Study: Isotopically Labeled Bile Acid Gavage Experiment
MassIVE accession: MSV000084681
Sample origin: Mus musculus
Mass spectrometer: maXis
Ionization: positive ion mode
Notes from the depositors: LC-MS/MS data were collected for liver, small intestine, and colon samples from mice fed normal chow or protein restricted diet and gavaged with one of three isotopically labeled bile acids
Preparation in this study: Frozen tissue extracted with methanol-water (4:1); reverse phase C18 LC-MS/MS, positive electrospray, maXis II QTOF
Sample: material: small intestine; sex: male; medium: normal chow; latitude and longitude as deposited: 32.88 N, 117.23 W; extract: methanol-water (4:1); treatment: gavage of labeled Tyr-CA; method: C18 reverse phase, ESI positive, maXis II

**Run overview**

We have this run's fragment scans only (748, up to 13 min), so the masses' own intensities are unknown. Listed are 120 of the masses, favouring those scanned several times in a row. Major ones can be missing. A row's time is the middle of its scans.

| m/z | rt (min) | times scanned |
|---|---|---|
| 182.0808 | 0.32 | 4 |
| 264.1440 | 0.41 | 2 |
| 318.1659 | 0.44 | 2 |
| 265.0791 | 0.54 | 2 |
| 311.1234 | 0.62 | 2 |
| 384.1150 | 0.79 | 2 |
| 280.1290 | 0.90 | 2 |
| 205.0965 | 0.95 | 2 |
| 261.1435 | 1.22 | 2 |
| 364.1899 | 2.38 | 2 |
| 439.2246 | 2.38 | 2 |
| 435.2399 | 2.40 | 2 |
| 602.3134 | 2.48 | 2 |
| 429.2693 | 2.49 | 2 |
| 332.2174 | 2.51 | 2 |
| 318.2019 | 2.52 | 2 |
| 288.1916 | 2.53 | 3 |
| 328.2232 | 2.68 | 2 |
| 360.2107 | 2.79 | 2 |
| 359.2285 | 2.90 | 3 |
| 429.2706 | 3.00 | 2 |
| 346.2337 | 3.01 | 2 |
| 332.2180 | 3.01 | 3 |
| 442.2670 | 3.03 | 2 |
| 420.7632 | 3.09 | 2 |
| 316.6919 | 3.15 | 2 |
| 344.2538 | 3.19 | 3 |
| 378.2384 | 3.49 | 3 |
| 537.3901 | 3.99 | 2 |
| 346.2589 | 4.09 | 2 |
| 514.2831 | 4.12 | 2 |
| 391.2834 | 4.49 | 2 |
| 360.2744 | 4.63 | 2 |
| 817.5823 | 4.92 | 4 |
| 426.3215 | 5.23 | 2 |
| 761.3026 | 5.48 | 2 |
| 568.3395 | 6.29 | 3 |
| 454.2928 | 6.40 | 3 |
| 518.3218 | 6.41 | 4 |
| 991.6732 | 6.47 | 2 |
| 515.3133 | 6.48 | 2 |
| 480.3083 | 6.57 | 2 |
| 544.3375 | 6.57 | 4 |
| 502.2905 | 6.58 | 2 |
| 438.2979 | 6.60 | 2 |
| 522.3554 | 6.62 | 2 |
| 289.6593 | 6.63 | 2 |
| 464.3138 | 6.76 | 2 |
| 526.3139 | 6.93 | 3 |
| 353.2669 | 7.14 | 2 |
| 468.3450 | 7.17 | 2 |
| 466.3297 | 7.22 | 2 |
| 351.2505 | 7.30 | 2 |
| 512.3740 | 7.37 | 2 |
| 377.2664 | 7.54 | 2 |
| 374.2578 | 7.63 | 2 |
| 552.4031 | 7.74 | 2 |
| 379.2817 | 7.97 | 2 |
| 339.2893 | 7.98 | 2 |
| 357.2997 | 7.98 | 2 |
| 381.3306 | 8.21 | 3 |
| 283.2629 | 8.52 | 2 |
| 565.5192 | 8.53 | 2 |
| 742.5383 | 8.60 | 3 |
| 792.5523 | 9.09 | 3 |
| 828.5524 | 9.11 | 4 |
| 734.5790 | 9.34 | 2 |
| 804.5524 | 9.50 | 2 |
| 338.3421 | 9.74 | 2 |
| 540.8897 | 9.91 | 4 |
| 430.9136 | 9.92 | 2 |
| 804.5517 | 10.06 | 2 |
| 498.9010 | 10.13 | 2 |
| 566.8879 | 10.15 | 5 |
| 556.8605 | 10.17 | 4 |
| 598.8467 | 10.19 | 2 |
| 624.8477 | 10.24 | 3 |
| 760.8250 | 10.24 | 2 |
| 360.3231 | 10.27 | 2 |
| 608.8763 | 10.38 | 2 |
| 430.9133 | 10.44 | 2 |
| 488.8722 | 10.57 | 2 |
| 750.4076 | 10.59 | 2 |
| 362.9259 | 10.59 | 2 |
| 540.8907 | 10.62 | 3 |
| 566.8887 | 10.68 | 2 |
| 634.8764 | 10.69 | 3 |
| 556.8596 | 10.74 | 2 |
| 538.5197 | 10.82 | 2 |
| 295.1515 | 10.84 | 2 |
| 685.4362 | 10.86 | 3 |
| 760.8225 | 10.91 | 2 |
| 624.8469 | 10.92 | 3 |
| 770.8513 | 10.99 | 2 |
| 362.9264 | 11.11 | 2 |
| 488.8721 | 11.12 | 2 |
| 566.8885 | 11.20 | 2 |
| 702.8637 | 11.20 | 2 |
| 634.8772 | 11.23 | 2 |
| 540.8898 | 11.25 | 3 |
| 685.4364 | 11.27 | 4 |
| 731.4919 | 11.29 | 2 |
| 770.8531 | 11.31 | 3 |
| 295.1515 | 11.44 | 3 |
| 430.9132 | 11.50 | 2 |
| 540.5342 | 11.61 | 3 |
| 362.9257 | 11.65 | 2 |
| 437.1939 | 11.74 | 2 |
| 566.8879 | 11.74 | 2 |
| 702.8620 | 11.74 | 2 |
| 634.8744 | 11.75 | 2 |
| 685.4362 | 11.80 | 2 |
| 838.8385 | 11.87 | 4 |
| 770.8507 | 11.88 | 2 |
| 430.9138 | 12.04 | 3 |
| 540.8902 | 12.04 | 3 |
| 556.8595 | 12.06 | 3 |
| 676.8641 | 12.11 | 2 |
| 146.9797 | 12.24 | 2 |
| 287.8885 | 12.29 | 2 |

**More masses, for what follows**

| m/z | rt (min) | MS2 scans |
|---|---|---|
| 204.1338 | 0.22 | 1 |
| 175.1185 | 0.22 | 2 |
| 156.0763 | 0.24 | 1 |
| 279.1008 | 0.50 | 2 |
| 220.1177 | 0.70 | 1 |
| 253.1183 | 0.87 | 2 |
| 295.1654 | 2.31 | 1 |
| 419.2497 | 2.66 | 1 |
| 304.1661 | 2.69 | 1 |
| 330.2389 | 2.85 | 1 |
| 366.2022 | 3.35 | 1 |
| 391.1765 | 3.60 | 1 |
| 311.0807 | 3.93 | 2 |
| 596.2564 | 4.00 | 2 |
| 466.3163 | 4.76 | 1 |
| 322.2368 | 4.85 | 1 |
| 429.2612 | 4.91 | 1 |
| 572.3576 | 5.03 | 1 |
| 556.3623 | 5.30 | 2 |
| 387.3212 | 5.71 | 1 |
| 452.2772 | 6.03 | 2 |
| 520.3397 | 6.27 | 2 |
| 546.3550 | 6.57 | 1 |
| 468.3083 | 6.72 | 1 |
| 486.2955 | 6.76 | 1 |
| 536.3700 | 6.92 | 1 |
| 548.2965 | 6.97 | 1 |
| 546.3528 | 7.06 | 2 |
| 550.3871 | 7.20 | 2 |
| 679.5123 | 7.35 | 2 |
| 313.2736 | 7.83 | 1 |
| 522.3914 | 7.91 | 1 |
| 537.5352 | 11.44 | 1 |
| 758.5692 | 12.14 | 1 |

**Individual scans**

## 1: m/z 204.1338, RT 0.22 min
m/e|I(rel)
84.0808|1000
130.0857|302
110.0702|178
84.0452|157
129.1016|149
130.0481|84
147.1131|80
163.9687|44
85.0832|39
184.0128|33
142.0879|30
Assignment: [M+H]+ of C8H17N3O3; a weak lead is GK dipeptide, NCCCCC(NC(=O)CN)C(=O)O or something close to it. Class: Carboxylic acids and derivatives.
Fragment ions:
  147.1131 C6H15N2O2+ (loss of C2H3NO)
  130.0857 C6H12NO2+ (loss of C2H6N2O)
  129.1016 C6H13N2O+ (loss of C2H5NO2)
  110.0702 C5H8N3+
  84.0808 C5H10N+

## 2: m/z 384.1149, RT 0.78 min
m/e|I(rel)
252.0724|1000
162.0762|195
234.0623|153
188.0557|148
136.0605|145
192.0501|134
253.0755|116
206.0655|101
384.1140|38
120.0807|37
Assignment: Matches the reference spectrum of S-N6-succinyladenosine. Formula C14H17N5O8, ion [M+H]+, structure C(O)C1OC(n2cnc3c(NC(CC(=O)O)C(=O)O)ncnc32)C(O)C1O. No standard was run, so an isomer is possible. Belongs to Nucleosides, nucleotides, and analogues / Purine nucleosides.
Fragment ions:
  384.1140 C14H18N5O8+ precursor
  252.0724 C9H10N5O4+
  234.0623 C9H8N5O3+
  206.0655 C7H12NO6+

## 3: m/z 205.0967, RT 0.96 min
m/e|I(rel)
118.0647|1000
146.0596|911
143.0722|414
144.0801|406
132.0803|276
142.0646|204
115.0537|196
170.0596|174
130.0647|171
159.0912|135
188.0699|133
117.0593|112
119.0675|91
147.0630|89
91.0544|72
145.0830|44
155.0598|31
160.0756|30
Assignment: [M+H]+ of Tryptophan (C11H12N2O2); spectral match. c1cccc2c(CC(N)C(=O)O)c[nH]c12. (Organoheterocyclic compounds / Indoles and derivatives).
Fragment ions:
  188.0699 C11H10NO2+ (loss of NH3)
  170.0596 C11H8NO+ (loss of H2O + NH3)
  159.0912 C10H11N2+ tryptophan immonium
  146.0596 C9H8NO+ (loss of C2H5NO)
  144.0801 C10H10N+ (loss of CH3NO2)
  143.0722 C10H9N+•
  142.0646 C10H8N+ (loss of CH5NO2)
  132.0803 C9H10N+ (loss of C2H3NO2)
  130.0647 C9H8N+ indolylmethyl (quinolinium)
  118.0647 C8H8N+ (loss of C3H5NO2)
  115.0537 C9H7+ (loss of C2H6N2O2)
  91.0544 C7H7+

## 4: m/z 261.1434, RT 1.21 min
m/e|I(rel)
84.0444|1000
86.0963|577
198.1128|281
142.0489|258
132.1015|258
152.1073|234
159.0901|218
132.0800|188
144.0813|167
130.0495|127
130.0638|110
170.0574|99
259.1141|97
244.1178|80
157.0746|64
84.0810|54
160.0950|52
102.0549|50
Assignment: [M+H]+ of C11H20N2O5. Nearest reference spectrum gamma-Glutamylleucine, CC(C)CC(NC(=O)CCC(N)C(=O)O)C(=O)O; the fit is partial, so an isomer is as likely. Compound class: Organic acids and derivatives > Carboxylic acids and derivatives.
Fragment ions:
  198.1128 C10H16NO3+ (loss of CH5NO2)
  152.1073 C9H14NO+
  142.0489 C6H8NO3+
  132.1015 C6H14NO2+
  130.0495 C5H8NO3+
  86.0963 C5H12N+
  84.0444 C4H6NO+

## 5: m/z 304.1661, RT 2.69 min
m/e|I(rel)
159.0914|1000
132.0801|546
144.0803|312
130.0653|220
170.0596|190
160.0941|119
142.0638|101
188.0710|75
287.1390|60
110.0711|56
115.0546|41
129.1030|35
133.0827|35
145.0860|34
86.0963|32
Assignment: [M+H]+ of C16H21N3O3; probably tryptophylvaline, CC(C)C(NC(=O)C(N)Cc1c[nH]c2ccccc12)C(=O)O or a near isomer. Class: Carboxylic acids and derivatives.
Fragment ions:
  287.1390 C16H19N2O3+ (loss of NH3)
  188.0710 C11H10NO2+
  170.0596 C11H8NO+
  159.0914 C10H11N2+
  144.0803 C10H10N+
  142.0638 C10H8N+
  132.0801 C9H10N+
  130.0653 C9H8N+
  115.0546 C9H7+
  110.0711 C5H8N3+

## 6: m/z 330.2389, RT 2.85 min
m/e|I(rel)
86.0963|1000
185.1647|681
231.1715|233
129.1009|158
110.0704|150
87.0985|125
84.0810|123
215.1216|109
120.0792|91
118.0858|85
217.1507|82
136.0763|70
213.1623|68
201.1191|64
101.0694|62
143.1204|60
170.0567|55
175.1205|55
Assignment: [M+H]+ of C16H31N3O4; a weak lead is Ile-Val-Val, CCC(C)C(N)C(=O)NC(C(=O)NC(C(=O)O)C(C)C)C(C)C or something close to it. Class: Polypeptides. A better scan would help confirm this.
Fragment ions:
  231.1715 C14H21N3+•
  185.1647 C10H21N2O+
  129.1009 C6H13N2O+
  118.0858 C5H12NO2+
  110.0704 C5H8N3+
  86.0963 C5H12N+
  84.0810 C5H10N+
Chance of each structure for C16H31N3O4 [M+H]+:
  Ile-Val-Val, CCC(C)C(N)C(=O)NC(C(=O)NC(C(=O)O)C(C)C)C(C)C 18%
  Leu-Val-Val, CC(C)CC(N)C(=O)NC(C(=O)NC(C(=O)O)C(C)C)C(C)C 16%
  Val-Leu-Val, CC(C)CC(NC(=O)C(N)C(C)C)C(=O)NC(C(=O)O)C(C)C 3%
  none of these 63%

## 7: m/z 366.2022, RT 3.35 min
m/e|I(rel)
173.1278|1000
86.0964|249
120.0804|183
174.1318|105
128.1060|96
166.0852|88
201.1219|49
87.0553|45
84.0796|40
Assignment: [M+H]+ of C18H27N3O5; a weak lead is Ser-Leu-Phe, CC(C)CC(NC(=O)C(N)CO)C(=O)NC(Cc1ccccc1)C(=O)O or something close to it. Class: Polypeptides.
Fragment ions:
  201.1219 C9H17N2O3+
  173.1278 C8H17N2O2+
  166.0852 C9H12NO2+
  128.1060 C7H14NO+
  120.0804 C8H10N+
  87.0553 C3H7N2O+
  86.0964 C5H12N+
  84.0796 C5H10N+
Chance of each structure for C18H27N3O5 [M+H]+:
  Ser-Leu-Phe, CC(C)CC(NC(=O)C(N)CO)C(=O)NC(Cc1ccccc1)C(=O)O 26%
  Ser-Ile-Phe, CCC(C)C(NC(=O)C(N)CO)C(=O)NC(Cc1ccccc1)C(=O)O 7%
  none of these 67%

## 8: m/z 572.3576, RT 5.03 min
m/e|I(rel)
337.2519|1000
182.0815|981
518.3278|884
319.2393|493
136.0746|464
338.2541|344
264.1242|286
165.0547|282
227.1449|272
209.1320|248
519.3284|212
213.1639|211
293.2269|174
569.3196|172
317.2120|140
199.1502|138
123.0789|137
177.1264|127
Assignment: Putatively Tyr-CA (C33H49NO7, [M+H]+): CC(CCC(=O)NC(Cc1ccc(O)cc1)C(=O)O)C1CCC2C3C(O)CC4CC(O)CCC4(C)C3CC(O)C12C Isomers are not excluded.
Fragment ions:
  337.2519 C24H33O+
  293.2269 C22H29+
  213.1639 C16H21+
  209.1320 C16H17+
  182.0815 C9H12NO3+
  165.0547 C9H9O3+
  136.0746 C8H10NO+ tyrosine immonium

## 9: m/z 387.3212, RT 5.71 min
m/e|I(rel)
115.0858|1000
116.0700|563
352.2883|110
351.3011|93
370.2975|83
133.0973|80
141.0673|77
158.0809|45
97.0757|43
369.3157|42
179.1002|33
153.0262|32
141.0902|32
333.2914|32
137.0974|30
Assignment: [M+H]+ of C21H42N2O4; a weak lead is 3-hydroxyhexadecanoyl ornithine, CCCCCCCCCCCCCC(O)CC(=O)NC(CCCN)C(=O)O or something close to it. Class: Carboxylic acids and derivatives.
Fragment ions:
  351.3011 C21H39N2O2+ (loss of 2 H2O)
  158.0809 C7H12NO3+
  133.0973 C5H13N2O2+
  116.0700 C5H10NO2+
  115.0858 C5H11N2O+
  97.0757 C5H9N2+

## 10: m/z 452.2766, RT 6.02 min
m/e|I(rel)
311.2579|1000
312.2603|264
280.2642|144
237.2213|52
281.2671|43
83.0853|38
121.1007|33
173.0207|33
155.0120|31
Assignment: Fragments are those of a lysophosphatidylethanolamine. Mass fits LPE 16:1, C21H42NO7P, as [M+H]+. Double-bond position and branching are not determined.
Fragment ions:
  311.2579 C19H35O3+
  237.2213 C16H29O+

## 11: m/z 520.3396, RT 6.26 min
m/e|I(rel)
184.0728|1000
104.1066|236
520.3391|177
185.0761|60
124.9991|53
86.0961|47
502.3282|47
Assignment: lysophosphatidylcholine; LPC 18:2; C26H50NO7P; [M+H]+.
Fragment ions:
  520.3391 C26H51NO7P+ precursor
  502.3282 C26H49NO6P+ (loss of H2O)
  184.0728 C5H15NO4P+
  124.9991 C2H6O4P+
  104.1066 C5H14NO+
  86.0961 C5H12N+

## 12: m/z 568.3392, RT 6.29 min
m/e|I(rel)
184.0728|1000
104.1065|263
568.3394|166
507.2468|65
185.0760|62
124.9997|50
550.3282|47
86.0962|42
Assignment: Level 3: LPC 22:6 | C30H50NO7P | [M+H]+. The chain is known only by its carbons and double bonds.
Fragment ions:
  568.3394 C30H51NO7P+ precursor
  550.3282 C30H49NO6P+ (loss of H2O)
  184.0728 C5H15NO4P+
  124.9997 C2H6O4P+
  104.1065 C5H14NO+
  86.0962 C5H12N+

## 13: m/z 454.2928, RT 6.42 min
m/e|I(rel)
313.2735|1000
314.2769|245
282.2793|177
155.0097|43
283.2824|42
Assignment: Lipid: LPE 16:0 (C21H44NO7P, [M+H]+). The spectrum gives chain length, not branching or attachment site.
Fragment ions:
  313.2735 C19H37O3+
  282.2793 C18H36NO+
  155.0097 C3H8O5P+

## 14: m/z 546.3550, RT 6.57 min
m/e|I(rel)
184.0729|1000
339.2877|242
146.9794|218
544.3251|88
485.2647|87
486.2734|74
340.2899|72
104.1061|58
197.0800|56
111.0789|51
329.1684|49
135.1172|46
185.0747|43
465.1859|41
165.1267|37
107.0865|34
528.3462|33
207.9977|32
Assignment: Likely the lipid LPC 20:3 (C28H52NO7P, [M+H]+).
Fragment ions:
  339.2877 C21H39O3+
  197.0800 C10H13O4+
  184.0729 C5H15NO4P+
  135.1172 C10H15+
  104.1061 C5H14NO+

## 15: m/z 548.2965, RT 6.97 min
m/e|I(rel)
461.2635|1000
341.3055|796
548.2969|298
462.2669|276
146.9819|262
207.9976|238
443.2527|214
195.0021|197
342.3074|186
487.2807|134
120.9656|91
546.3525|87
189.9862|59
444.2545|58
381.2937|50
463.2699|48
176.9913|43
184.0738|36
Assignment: Tentatively the lipid LPS 18:0 (C24H48NO9P, [M+Na]+).
Fragment ions:
  548.2969 C24H48NNaO9P+ precursor
  341.3055 C21H41O3+
  207.9976 C3H8NNaO6P+
  195.0021 C3H9NaO6P+
  189.9862 C3H6NNaO5P+
  176.9913 C3H7NaO5P+
  146.9819 C2H5NaO4P+

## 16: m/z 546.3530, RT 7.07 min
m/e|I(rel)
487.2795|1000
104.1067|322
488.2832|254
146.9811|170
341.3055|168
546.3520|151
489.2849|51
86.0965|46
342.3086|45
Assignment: LPC 18:0, C26H54NO7P, [M+Na]+ (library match). Compound class: lysophosphatidylcholine.
Fragment ions:
  546.3520 C26H54NNaO7P+ precursor
  487.2795 C23H45NaO7P+ (loss of C3H9N)
  341.3055 C21H41O3+
  146.9811 C2H5NaO4P+
  104.1067 C5H14NO+
  86.0965 C5H12N+

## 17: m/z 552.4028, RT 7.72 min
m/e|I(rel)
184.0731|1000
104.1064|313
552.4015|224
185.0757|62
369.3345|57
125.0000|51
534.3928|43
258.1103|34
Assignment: Fragments are those of a lysophosphatidylcholine. Mass fits LPC 20:0, C28H58NO7P, as [M+H]+. Branching and the place of the chain on the backbone are not determined.
Fragment ions:
  552.4015 C28H59NO7P+ precursor
  369.3345 C23H45O3+
  184.0731 C5H15NO4P+
  125.0000 C2H6O4P+
  104.1064 C5H14NO+

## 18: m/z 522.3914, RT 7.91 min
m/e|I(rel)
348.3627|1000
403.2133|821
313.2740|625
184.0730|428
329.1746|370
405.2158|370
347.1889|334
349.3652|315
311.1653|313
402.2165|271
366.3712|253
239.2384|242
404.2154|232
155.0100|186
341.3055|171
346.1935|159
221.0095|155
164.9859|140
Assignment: Tentatively the lipid LPE O-22:1 (C27H56NO6P, [M+H]+).

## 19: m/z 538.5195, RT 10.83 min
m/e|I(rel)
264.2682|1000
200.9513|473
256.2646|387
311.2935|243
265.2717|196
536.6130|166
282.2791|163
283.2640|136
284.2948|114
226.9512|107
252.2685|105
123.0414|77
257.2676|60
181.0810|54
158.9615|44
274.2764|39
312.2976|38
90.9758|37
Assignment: Lipid: Cer 18:1;O2/16:0 (C34H67NO3, [M+H]+).
Fragment ions:
  311.2935 C20H39O2+
  284.2948 C18H38NO+
  282.2791 C18H36NO+
  264.2682 C18H34N+
  252.2685 C17H34N+

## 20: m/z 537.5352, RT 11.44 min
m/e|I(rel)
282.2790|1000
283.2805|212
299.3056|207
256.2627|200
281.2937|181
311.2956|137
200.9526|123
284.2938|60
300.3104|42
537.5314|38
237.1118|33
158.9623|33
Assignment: [M+H]+ of C34H68N2O2; a weak lead is N-[2-(hexadecanoylamino)ethyl]hexadecanamide, CCCCCCCCCCCCCCCC(=O)NCCNC(=O)CCCCCCCCCCCCCCC or something close to it. Class: Fatty Acyls. A better scan would help confirm this.
Fragment ions:
  537.5314 C34H69N2O2+ precursor
  299.3056 C18H39N2O+
  284.2938 C18H38NO+
  282.2790 C18H36NO+
  281.2937 C18H37N2+
  256.2627 C16H34NO+

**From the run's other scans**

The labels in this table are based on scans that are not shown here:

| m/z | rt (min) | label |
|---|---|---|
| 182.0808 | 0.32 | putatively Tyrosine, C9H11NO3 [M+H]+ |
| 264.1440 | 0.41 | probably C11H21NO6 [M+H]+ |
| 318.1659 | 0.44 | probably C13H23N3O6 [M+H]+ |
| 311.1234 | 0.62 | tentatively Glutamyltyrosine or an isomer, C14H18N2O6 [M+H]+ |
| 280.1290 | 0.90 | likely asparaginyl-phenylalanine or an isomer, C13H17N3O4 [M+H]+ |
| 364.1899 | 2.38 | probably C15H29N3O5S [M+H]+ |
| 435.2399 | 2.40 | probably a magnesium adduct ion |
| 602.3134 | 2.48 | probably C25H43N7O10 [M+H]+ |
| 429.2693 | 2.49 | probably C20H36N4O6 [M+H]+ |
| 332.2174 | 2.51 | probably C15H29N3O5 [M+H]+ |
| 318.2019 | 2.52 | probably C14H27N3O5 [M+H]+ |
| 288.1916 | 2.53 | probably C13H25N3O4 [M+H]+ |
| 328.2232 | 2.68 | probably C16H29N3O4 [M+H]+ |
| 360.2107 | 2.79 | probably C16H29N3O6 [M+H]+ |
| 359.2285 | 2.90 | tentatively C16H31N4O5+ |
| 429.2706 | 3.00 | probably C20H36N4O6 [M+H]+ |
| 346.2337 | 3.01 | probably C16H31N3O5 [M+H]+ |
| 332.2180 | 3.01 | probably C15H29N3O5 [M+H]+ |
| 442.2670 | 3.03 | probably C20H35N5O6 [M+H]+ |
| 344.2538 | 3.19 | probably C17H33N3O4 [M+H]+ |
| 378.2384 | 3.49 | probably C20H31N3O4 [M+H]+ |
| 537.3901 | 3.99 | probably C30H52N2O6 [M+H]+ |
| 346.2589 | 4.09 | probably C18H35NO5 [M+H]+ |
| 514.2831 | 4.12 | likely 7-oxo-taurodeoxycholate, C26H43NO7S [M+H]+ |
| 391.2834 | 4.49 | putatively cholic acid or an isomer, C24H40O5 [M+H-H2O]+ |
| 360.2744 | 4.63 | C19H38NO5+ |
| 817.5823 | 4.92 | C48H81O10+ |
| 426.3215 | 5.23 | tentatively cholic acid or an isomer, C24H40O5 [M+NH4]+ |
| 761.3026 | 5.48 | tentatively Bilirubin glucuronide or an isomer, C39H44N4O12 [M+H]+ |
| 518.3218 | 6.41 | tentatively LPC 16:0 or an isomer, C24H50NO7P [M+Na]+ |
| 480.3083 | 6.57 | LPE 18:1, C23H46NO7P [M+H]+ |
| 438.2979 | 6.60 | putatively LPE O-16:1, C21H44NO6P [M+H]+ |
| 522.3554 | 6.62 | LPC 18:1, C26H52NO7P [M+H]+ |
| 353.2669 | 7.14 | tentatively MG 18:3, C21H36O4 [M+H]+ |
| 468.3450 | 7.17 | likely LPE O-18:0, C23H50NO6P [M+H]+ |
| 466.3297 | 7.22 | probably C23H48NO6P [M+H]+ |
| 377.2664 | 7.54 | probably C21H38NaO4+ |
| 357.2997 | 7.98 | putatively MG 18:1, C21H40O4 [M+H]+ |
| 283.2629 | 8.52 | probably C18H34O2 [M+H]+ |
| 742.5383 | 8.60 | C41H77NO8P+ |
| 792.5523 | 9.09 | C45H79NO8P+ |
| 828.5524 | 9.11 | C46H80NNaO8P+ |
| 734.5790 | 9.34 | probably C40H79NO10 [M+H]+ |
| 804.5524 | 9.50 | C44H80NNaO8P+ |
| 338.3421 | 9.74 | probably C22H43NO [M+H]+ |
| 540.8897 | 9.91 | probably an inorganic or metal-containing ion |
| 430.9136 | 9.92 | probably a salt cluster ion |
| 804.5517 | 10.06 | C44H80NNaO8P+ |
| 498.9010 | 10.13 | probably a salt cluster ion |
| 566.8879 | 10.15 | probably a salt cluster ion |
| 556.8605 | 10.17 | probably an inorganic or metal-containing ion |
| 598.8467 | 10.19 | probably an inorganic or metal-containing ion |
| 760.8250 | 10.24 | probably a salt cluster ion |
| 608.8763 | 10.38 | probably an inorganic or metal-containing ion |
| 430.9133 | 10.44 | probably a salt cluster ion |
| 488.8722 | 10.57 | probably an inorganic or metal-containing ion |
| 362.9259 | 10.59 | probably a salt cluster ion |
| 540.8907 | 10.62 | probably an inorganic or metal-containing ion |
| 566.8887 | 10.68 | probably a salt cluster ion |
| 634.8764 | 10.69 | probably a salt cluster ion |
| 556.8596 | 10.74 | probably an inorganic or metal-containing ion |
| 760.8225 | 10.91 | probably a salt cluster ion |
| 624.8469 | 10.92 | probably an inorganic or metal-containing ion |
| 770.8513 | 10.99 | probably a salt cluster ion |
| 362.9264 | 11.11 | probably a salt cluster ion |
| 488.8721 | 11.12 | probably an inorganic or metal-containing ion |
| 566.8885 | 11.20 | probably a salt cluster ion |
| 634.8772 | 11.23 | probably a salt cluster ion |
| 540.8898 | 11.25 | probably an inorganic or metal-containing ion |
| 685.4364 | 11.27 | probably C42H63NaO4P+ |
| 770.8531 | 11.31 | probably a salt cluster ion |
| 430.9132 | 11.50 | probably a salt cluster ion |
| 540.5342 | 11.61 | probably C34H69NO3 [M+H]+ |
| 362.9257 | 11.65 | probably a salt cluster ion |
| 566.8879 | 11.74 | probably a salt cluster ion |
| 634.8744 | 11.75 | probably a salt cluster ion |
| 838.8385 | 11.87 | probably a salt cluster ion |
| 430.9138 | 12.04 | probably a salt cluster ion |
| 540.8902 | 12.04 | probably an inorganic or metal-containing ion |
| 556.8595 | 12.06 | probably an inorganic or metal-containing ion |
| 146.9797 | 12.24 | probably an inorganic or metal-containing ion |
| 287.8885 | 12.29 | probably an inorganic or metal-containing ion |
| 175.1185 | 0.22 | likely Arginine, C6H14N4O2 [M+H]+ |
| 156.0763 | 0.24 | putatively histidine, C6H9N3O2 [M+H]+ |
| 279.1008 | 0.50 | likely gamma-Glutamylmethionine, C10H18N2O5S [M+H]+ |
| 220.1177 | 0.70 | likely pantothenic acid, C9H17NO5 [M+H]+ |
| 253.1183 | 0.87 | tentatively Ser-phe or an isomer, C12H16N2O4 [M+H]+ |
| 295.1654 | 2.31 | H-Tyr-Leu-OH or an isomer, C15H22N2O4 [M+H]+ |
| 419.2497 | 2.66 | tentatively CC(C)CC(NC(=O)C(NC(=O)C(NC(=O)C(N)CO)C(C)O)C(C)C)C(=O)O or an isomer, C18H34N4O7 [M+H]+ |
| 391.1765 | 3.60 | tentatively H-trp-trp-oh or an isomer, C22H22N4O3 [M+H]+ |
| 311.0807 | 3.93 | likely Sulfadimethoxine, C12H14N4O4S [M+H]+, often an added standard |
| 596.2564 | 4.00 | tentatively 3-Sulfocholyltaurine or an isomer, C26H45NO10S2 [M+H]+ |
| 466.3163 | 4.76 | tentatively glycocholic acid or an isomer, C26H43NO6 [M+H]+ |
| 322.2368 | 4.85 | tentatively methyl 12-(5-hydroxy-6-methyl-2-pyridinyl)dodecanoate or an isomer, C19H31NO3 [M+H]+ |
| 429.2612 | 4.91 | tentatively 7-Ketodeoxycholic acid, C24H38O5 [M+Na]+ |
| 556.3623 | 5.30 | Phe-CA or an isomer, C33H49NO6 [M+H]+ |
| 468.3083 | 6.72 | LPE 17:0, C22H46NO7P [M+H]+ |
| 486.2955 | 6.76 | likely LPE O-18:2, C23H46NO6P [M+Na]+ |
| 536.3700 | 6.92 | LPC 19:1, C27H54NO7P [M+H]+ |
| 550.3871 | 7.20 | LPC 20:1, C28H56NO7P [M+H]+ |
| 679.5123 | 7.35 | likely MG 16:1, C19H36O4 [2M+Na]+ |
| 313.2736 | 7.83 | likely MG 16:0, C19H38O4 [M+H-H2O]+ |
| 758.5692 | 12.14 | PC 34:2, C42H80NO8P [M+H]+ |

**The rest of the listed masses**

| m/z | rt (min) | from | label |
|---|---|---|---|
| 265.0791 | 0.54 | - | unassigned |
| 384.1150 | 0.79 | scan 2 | putatively S-N6-succinyladenosine, C14H17N5O8 [M+H]+ |
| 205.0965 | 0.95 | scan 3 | putatively Tryptophan, C11H12N2O2 [M+H]+ |
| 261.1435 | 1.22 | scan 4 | tentatively gamma-Glutamylleucine or an isomer, C11H20N2O5 [M+H]+ |
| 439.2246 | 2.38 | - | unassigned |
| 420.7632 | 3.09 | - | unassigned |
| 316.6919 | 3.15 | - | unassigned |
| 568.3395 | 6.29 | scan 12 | LPC 22:6, C30H50NO7P [M+H]+ |
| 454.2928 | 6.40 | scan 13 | LPE 16:0, C21H44NO7P [M+H]+ |
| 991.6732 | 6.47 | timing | probably [2M+H]+ of the molecule that gives 518.3218 (tentatively LPC 16:0 or an isomer) |
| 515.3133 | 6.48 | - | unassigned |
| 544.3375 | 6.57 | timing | probably [M+Na]+ of the molecule that gives 522.3554 (LPC 18:1) |
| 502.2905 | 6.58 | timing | probably [M+Na]+ of the molecule that gives 480.3083 (LPE 18:1) |
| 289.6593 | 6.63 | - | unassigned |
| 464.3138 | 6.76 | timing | probably [M+H]+ of the molecule that gives 486.2955 (likely LPE O-18:2) |
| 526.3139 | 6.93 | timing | probably [M+H]+ of the molecule that gives 548.2965 (tentatively LPS 18:0) |
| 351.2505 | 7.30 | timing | probably [M+Na]+ of the molecule that gives 679.5123 (likely MG 16:1) |
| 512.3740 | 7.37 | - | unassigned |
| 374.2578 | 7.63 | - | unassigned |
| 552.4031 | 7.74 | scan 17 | LPC 20:0, C28H58NO7P [M+H]+ |
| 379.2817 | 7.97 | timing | probably [M+Na]+ of the molecule that gives 357.2997 (putatively MG 18:1) |
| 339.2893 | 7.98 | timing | probably [M+H-H2O]+ of the molecule that gives 357.2997 (putatively MG 18:1) |
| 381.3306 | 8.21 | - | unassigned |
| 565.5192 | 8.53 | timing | probably [2M+H]+ of the molecule that gives 283.2629 (C18H34O2) |
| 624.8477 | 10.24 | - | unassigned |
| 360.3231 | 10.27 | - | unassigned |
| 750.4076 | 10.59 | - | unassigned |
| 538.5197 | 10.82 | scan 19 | Cer 18:1;O2/16:0, C34H67NO3 [M+H]+ |
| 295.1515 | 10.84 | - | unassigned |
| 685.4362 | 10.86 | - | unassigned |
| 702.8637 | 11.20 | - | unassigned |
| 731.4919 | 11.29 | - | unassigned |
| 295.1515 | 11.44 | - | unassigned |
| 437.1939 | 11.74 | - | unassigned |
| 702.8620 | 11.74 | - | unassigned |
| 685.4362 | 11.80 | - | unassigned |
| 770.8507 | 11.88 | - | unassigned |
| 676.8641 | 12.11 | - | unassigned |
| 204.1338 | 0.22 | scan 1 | tentatively GK dipeptide or an isomer, C8H17N3O3 [M+H]+ |
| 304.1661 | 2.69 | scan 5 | likely tryptophylvaline or an isomer, C16H21N3O3 [M+H]+ |
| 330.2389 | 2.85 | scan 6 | tentatively Ile-Val-Val or an isomer, C16H31N3O4 [M+H]+ |
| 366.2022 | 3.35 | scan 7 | tentatively Ser-Leu-Phe or an isomer, C18H27N3O5 [M+H]+ |
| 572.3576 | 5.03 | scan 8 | putatively Tyr-CA, C33H49NO7 [M+H]+ |
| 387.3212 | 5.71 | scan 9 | tentatively 3-hydroxyhexadecanoyl ornithine or an isomer, C21H42N2O4 [M+H]+ |
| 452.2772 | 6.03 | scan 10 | LPE 16:1, C21H42NO7P [M+H]+ |
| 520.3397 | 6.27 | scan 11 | LPC 18:2, C26H50NO7P [M+H]+ |
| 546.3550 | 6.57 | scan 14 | likely LPC 20:3, C28H52NO7P [M+H]+ |
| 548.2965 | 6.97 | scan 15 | tentatively LPS 18:0, C24H48NO9P [M+Na]+ |
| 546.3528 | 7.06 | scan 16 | putatively LPC 18:0, C26H54NO7P [M+Na]+ |
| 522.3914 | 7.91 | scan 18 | tentatively LPE O-22:1, C27H56NO6P [M+H]+ |
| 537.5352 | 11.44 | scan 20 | tentatively N-[2-(hexadecanoylamino)ethyl]hexadecanamide or an isomer, C34H68N2O2 [M+H]+, usually a lab contaminant |

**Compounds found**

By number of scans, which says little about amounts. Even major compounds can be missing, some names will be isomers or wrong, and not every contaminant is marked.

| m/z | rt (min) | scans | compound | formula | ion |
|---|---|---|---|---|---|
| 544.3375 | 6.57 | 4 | LPC 18:1 | C26H52NO7P | probably [M+Na]+ |
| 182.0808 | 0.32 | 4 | putatively Tyrosine | C9H11NO3 | [M+H]+ |
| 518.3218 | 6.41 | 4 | tentatively LPC 16:0 or an isomer | C24H50NO7P | [M+Na]+ |
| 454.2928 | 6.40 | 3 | LPE 16:0 | C21H44NO7P | [M+H]+ |
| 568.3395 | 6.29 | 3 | LPC 22:6 | C30H50NO7P | [M+H]+ |
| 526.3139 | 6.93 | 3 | tentatively LPS 18:0 | C24H48NO9P | probably [M+H]+ |
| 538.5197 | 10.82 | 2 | Cer 18:1;O2/16:0 | C34H67NO3 | [M+H]+ |
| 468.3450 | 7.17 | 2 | likely LPE O-18:0 | C23H50NO6P | [M+H]+ |
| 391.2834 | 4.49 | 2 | putatively cholic acid or an isomer | C24H40O5 | [M+H-H2O]+ |
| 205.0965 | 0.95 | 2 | putatively Tryptophan | C11H12N2O2 | [M+H]+ |
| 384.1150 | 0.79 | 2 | putatively S-N6-succinyladenosine | C14H17N5O8 | [M+H]+ |
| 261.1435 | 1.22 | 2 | tentatively gamma-Glutamylleucine or an isomer | C11H20N2O5 | [M+H]+ |
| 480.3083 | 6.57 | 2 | LPE 18:1 | C23H46NO7P | [M+H]+ |
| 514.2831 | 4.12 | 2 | likely 7-oxo-taurodeoxycholate | C26H43NO7S | [M+H]+ |
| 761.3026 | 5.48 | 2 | tentatively Bilirubin glucuronide or an isomer | C39H44N4O12 | [M+H]+ |
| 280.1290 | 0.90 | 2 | likely asparaginyl-phenylalanine or an isomer | C13H17N3O4 | [M+H]+ |
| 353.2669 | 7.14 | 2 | tentatively MG 18:3 | C21H36O4 | [M+H]+ |
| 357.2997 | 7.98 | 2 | putatively MG 18:1 | C21H40O4 | [M+H]+ |
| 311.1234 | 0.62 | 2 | tentatively Glutamyltyrosine or an isomer | C14H18N2O6 | [M+H]+ |
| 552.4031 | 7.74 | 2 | LPC 20:0 | C28H58NO7P | [M+H]+ |
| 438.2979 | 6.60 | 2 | putatively LPE O-16:1 | C21H44NO6P | [M+H]+ |
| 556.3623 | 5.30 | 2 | Phe-CA or an isomer | C33H49NO6 | [M+H]+ |
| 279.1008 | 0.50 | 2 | likely gamma-Glutamylmethionine | C10H18N2O5S | [M+H]+ |
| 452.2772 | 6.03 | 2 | LPE 16:1 | C21H42NO7P | [M+H]+ |
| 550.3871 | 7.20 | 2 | LPC 20:1 | C28H56NO7P | [M+H]+ |
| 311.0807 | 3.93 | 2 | likely Sulfadimethoxine, often an added standard | C12H14N4O4S | [M+H]+ |
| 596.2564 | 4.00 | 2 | tentatively 3-Sulfocholyltaurine or an isomer | C26H45NO10S2 | [M+H]+ |
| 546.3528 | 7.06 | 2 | putatively LPC 18:0 | C26H54NO7P | [M+Na]+ |
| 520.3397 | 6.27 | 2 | LPC 18:2 | C26H50NO7P | [M+H]+ |
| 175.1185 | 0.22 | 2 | likely Arginine | C6H14N4O2 | [M+H]+ |
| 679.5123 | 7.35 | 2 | likely MG 16:1 | C19H36O4 | [2M+Na]+ |
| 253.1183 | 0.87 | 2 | tentatively Ser-phe or an isomer | C12H16N2O4 | [M+H]+ |
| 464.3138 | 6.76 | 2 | likely LPE O-18:2 | C23H46NO6P | probably [M+H]+ |
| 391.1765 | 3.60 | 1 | tentatively H-trp-trp-oh or an isomer | C22H22N4O3 | [M+H]+ |
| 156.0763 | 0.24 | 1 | putatively histidine | C6H9N3O2 | [M+H]+ |
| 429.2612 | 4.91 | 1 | tentatively 7-Ketodeoxycholic acid | C24H38O5 | [M+Na]+ |
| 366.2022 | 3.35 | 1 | tentatively Ser-Leu-Phe or an isomer | C18H27N3O5 | [M+H]+ |
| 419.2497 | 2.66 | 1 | tentatively CC(C)CC(NC(=O)C(NC(=O)C(NC(=O)C(N)CO)C(C)O)C(C)C)C(=O)O or an isomer | C18H34N4O7 | [M+H]+ |
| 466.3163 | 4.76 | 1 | tentatively glycocholic acid or an isomer | C26H43NO6 | [M+H]+ |
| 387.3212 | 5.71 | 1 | tentatively 3-hydroxyhexadecanoyl ornithine or an isomer | C21H42N2O4 | [M+H]+ |
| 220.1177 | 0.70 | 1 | likely pantothenic acid | C9H17NO5 | [M+H]+ |
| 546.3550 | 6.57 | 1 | likely LPC 20:3 | C28H52NO7P | [M+H]+ |
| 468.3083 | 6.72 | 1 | LPE 17:0 | C22H46NO7P | [M+H]+ |
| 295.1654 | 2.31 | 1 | H-Tyr-Leu-OH or an isomer | C15H22N2O4 | [M+H]+ |
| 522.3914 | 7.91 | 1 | tentatively LPE O-22:1 | C27H56NO6P | [M+H]+ |
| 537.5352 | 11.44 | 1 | tentatively N-[2-(hexadecanoylamino)ethyl]hexadecanamide or an isomer, usually a lab contaminant | C34H68N2O2 | [M+H]+ |
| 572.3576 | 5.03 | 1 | putatively Tyr-CA | C33H49NO7 | [M+H]+ |
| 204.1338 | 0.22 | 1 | tentatively GK dipeptide or an isomer | C8H17N3O3 | [M+H]+ |
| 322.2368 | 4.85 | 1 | tentatively methyl 12-(5-hydroxy-6-methyl-2-pyridinyl)dodecanoate or an isomer | C19H31NO3 | [M+H]+ |
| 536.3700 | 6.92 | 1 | LPC 19:1 | C27H54NO7P | [M+H]+ |
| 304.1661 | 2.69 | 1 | likely tryptophylvaline or an isomer | C16H21N3O3 | [M+H]+ |
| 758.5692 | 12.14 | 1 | PC 34:2 | C42H80NO8P | [M+H]+ |
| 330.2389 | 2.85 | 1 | tentatively Ile-Val-Val or an isomer | C16H31N3O4 | [M+H]+ |
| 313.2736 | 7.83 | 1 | likely MG 16:0 | C19H38O4 | [M+H-H2O]+ |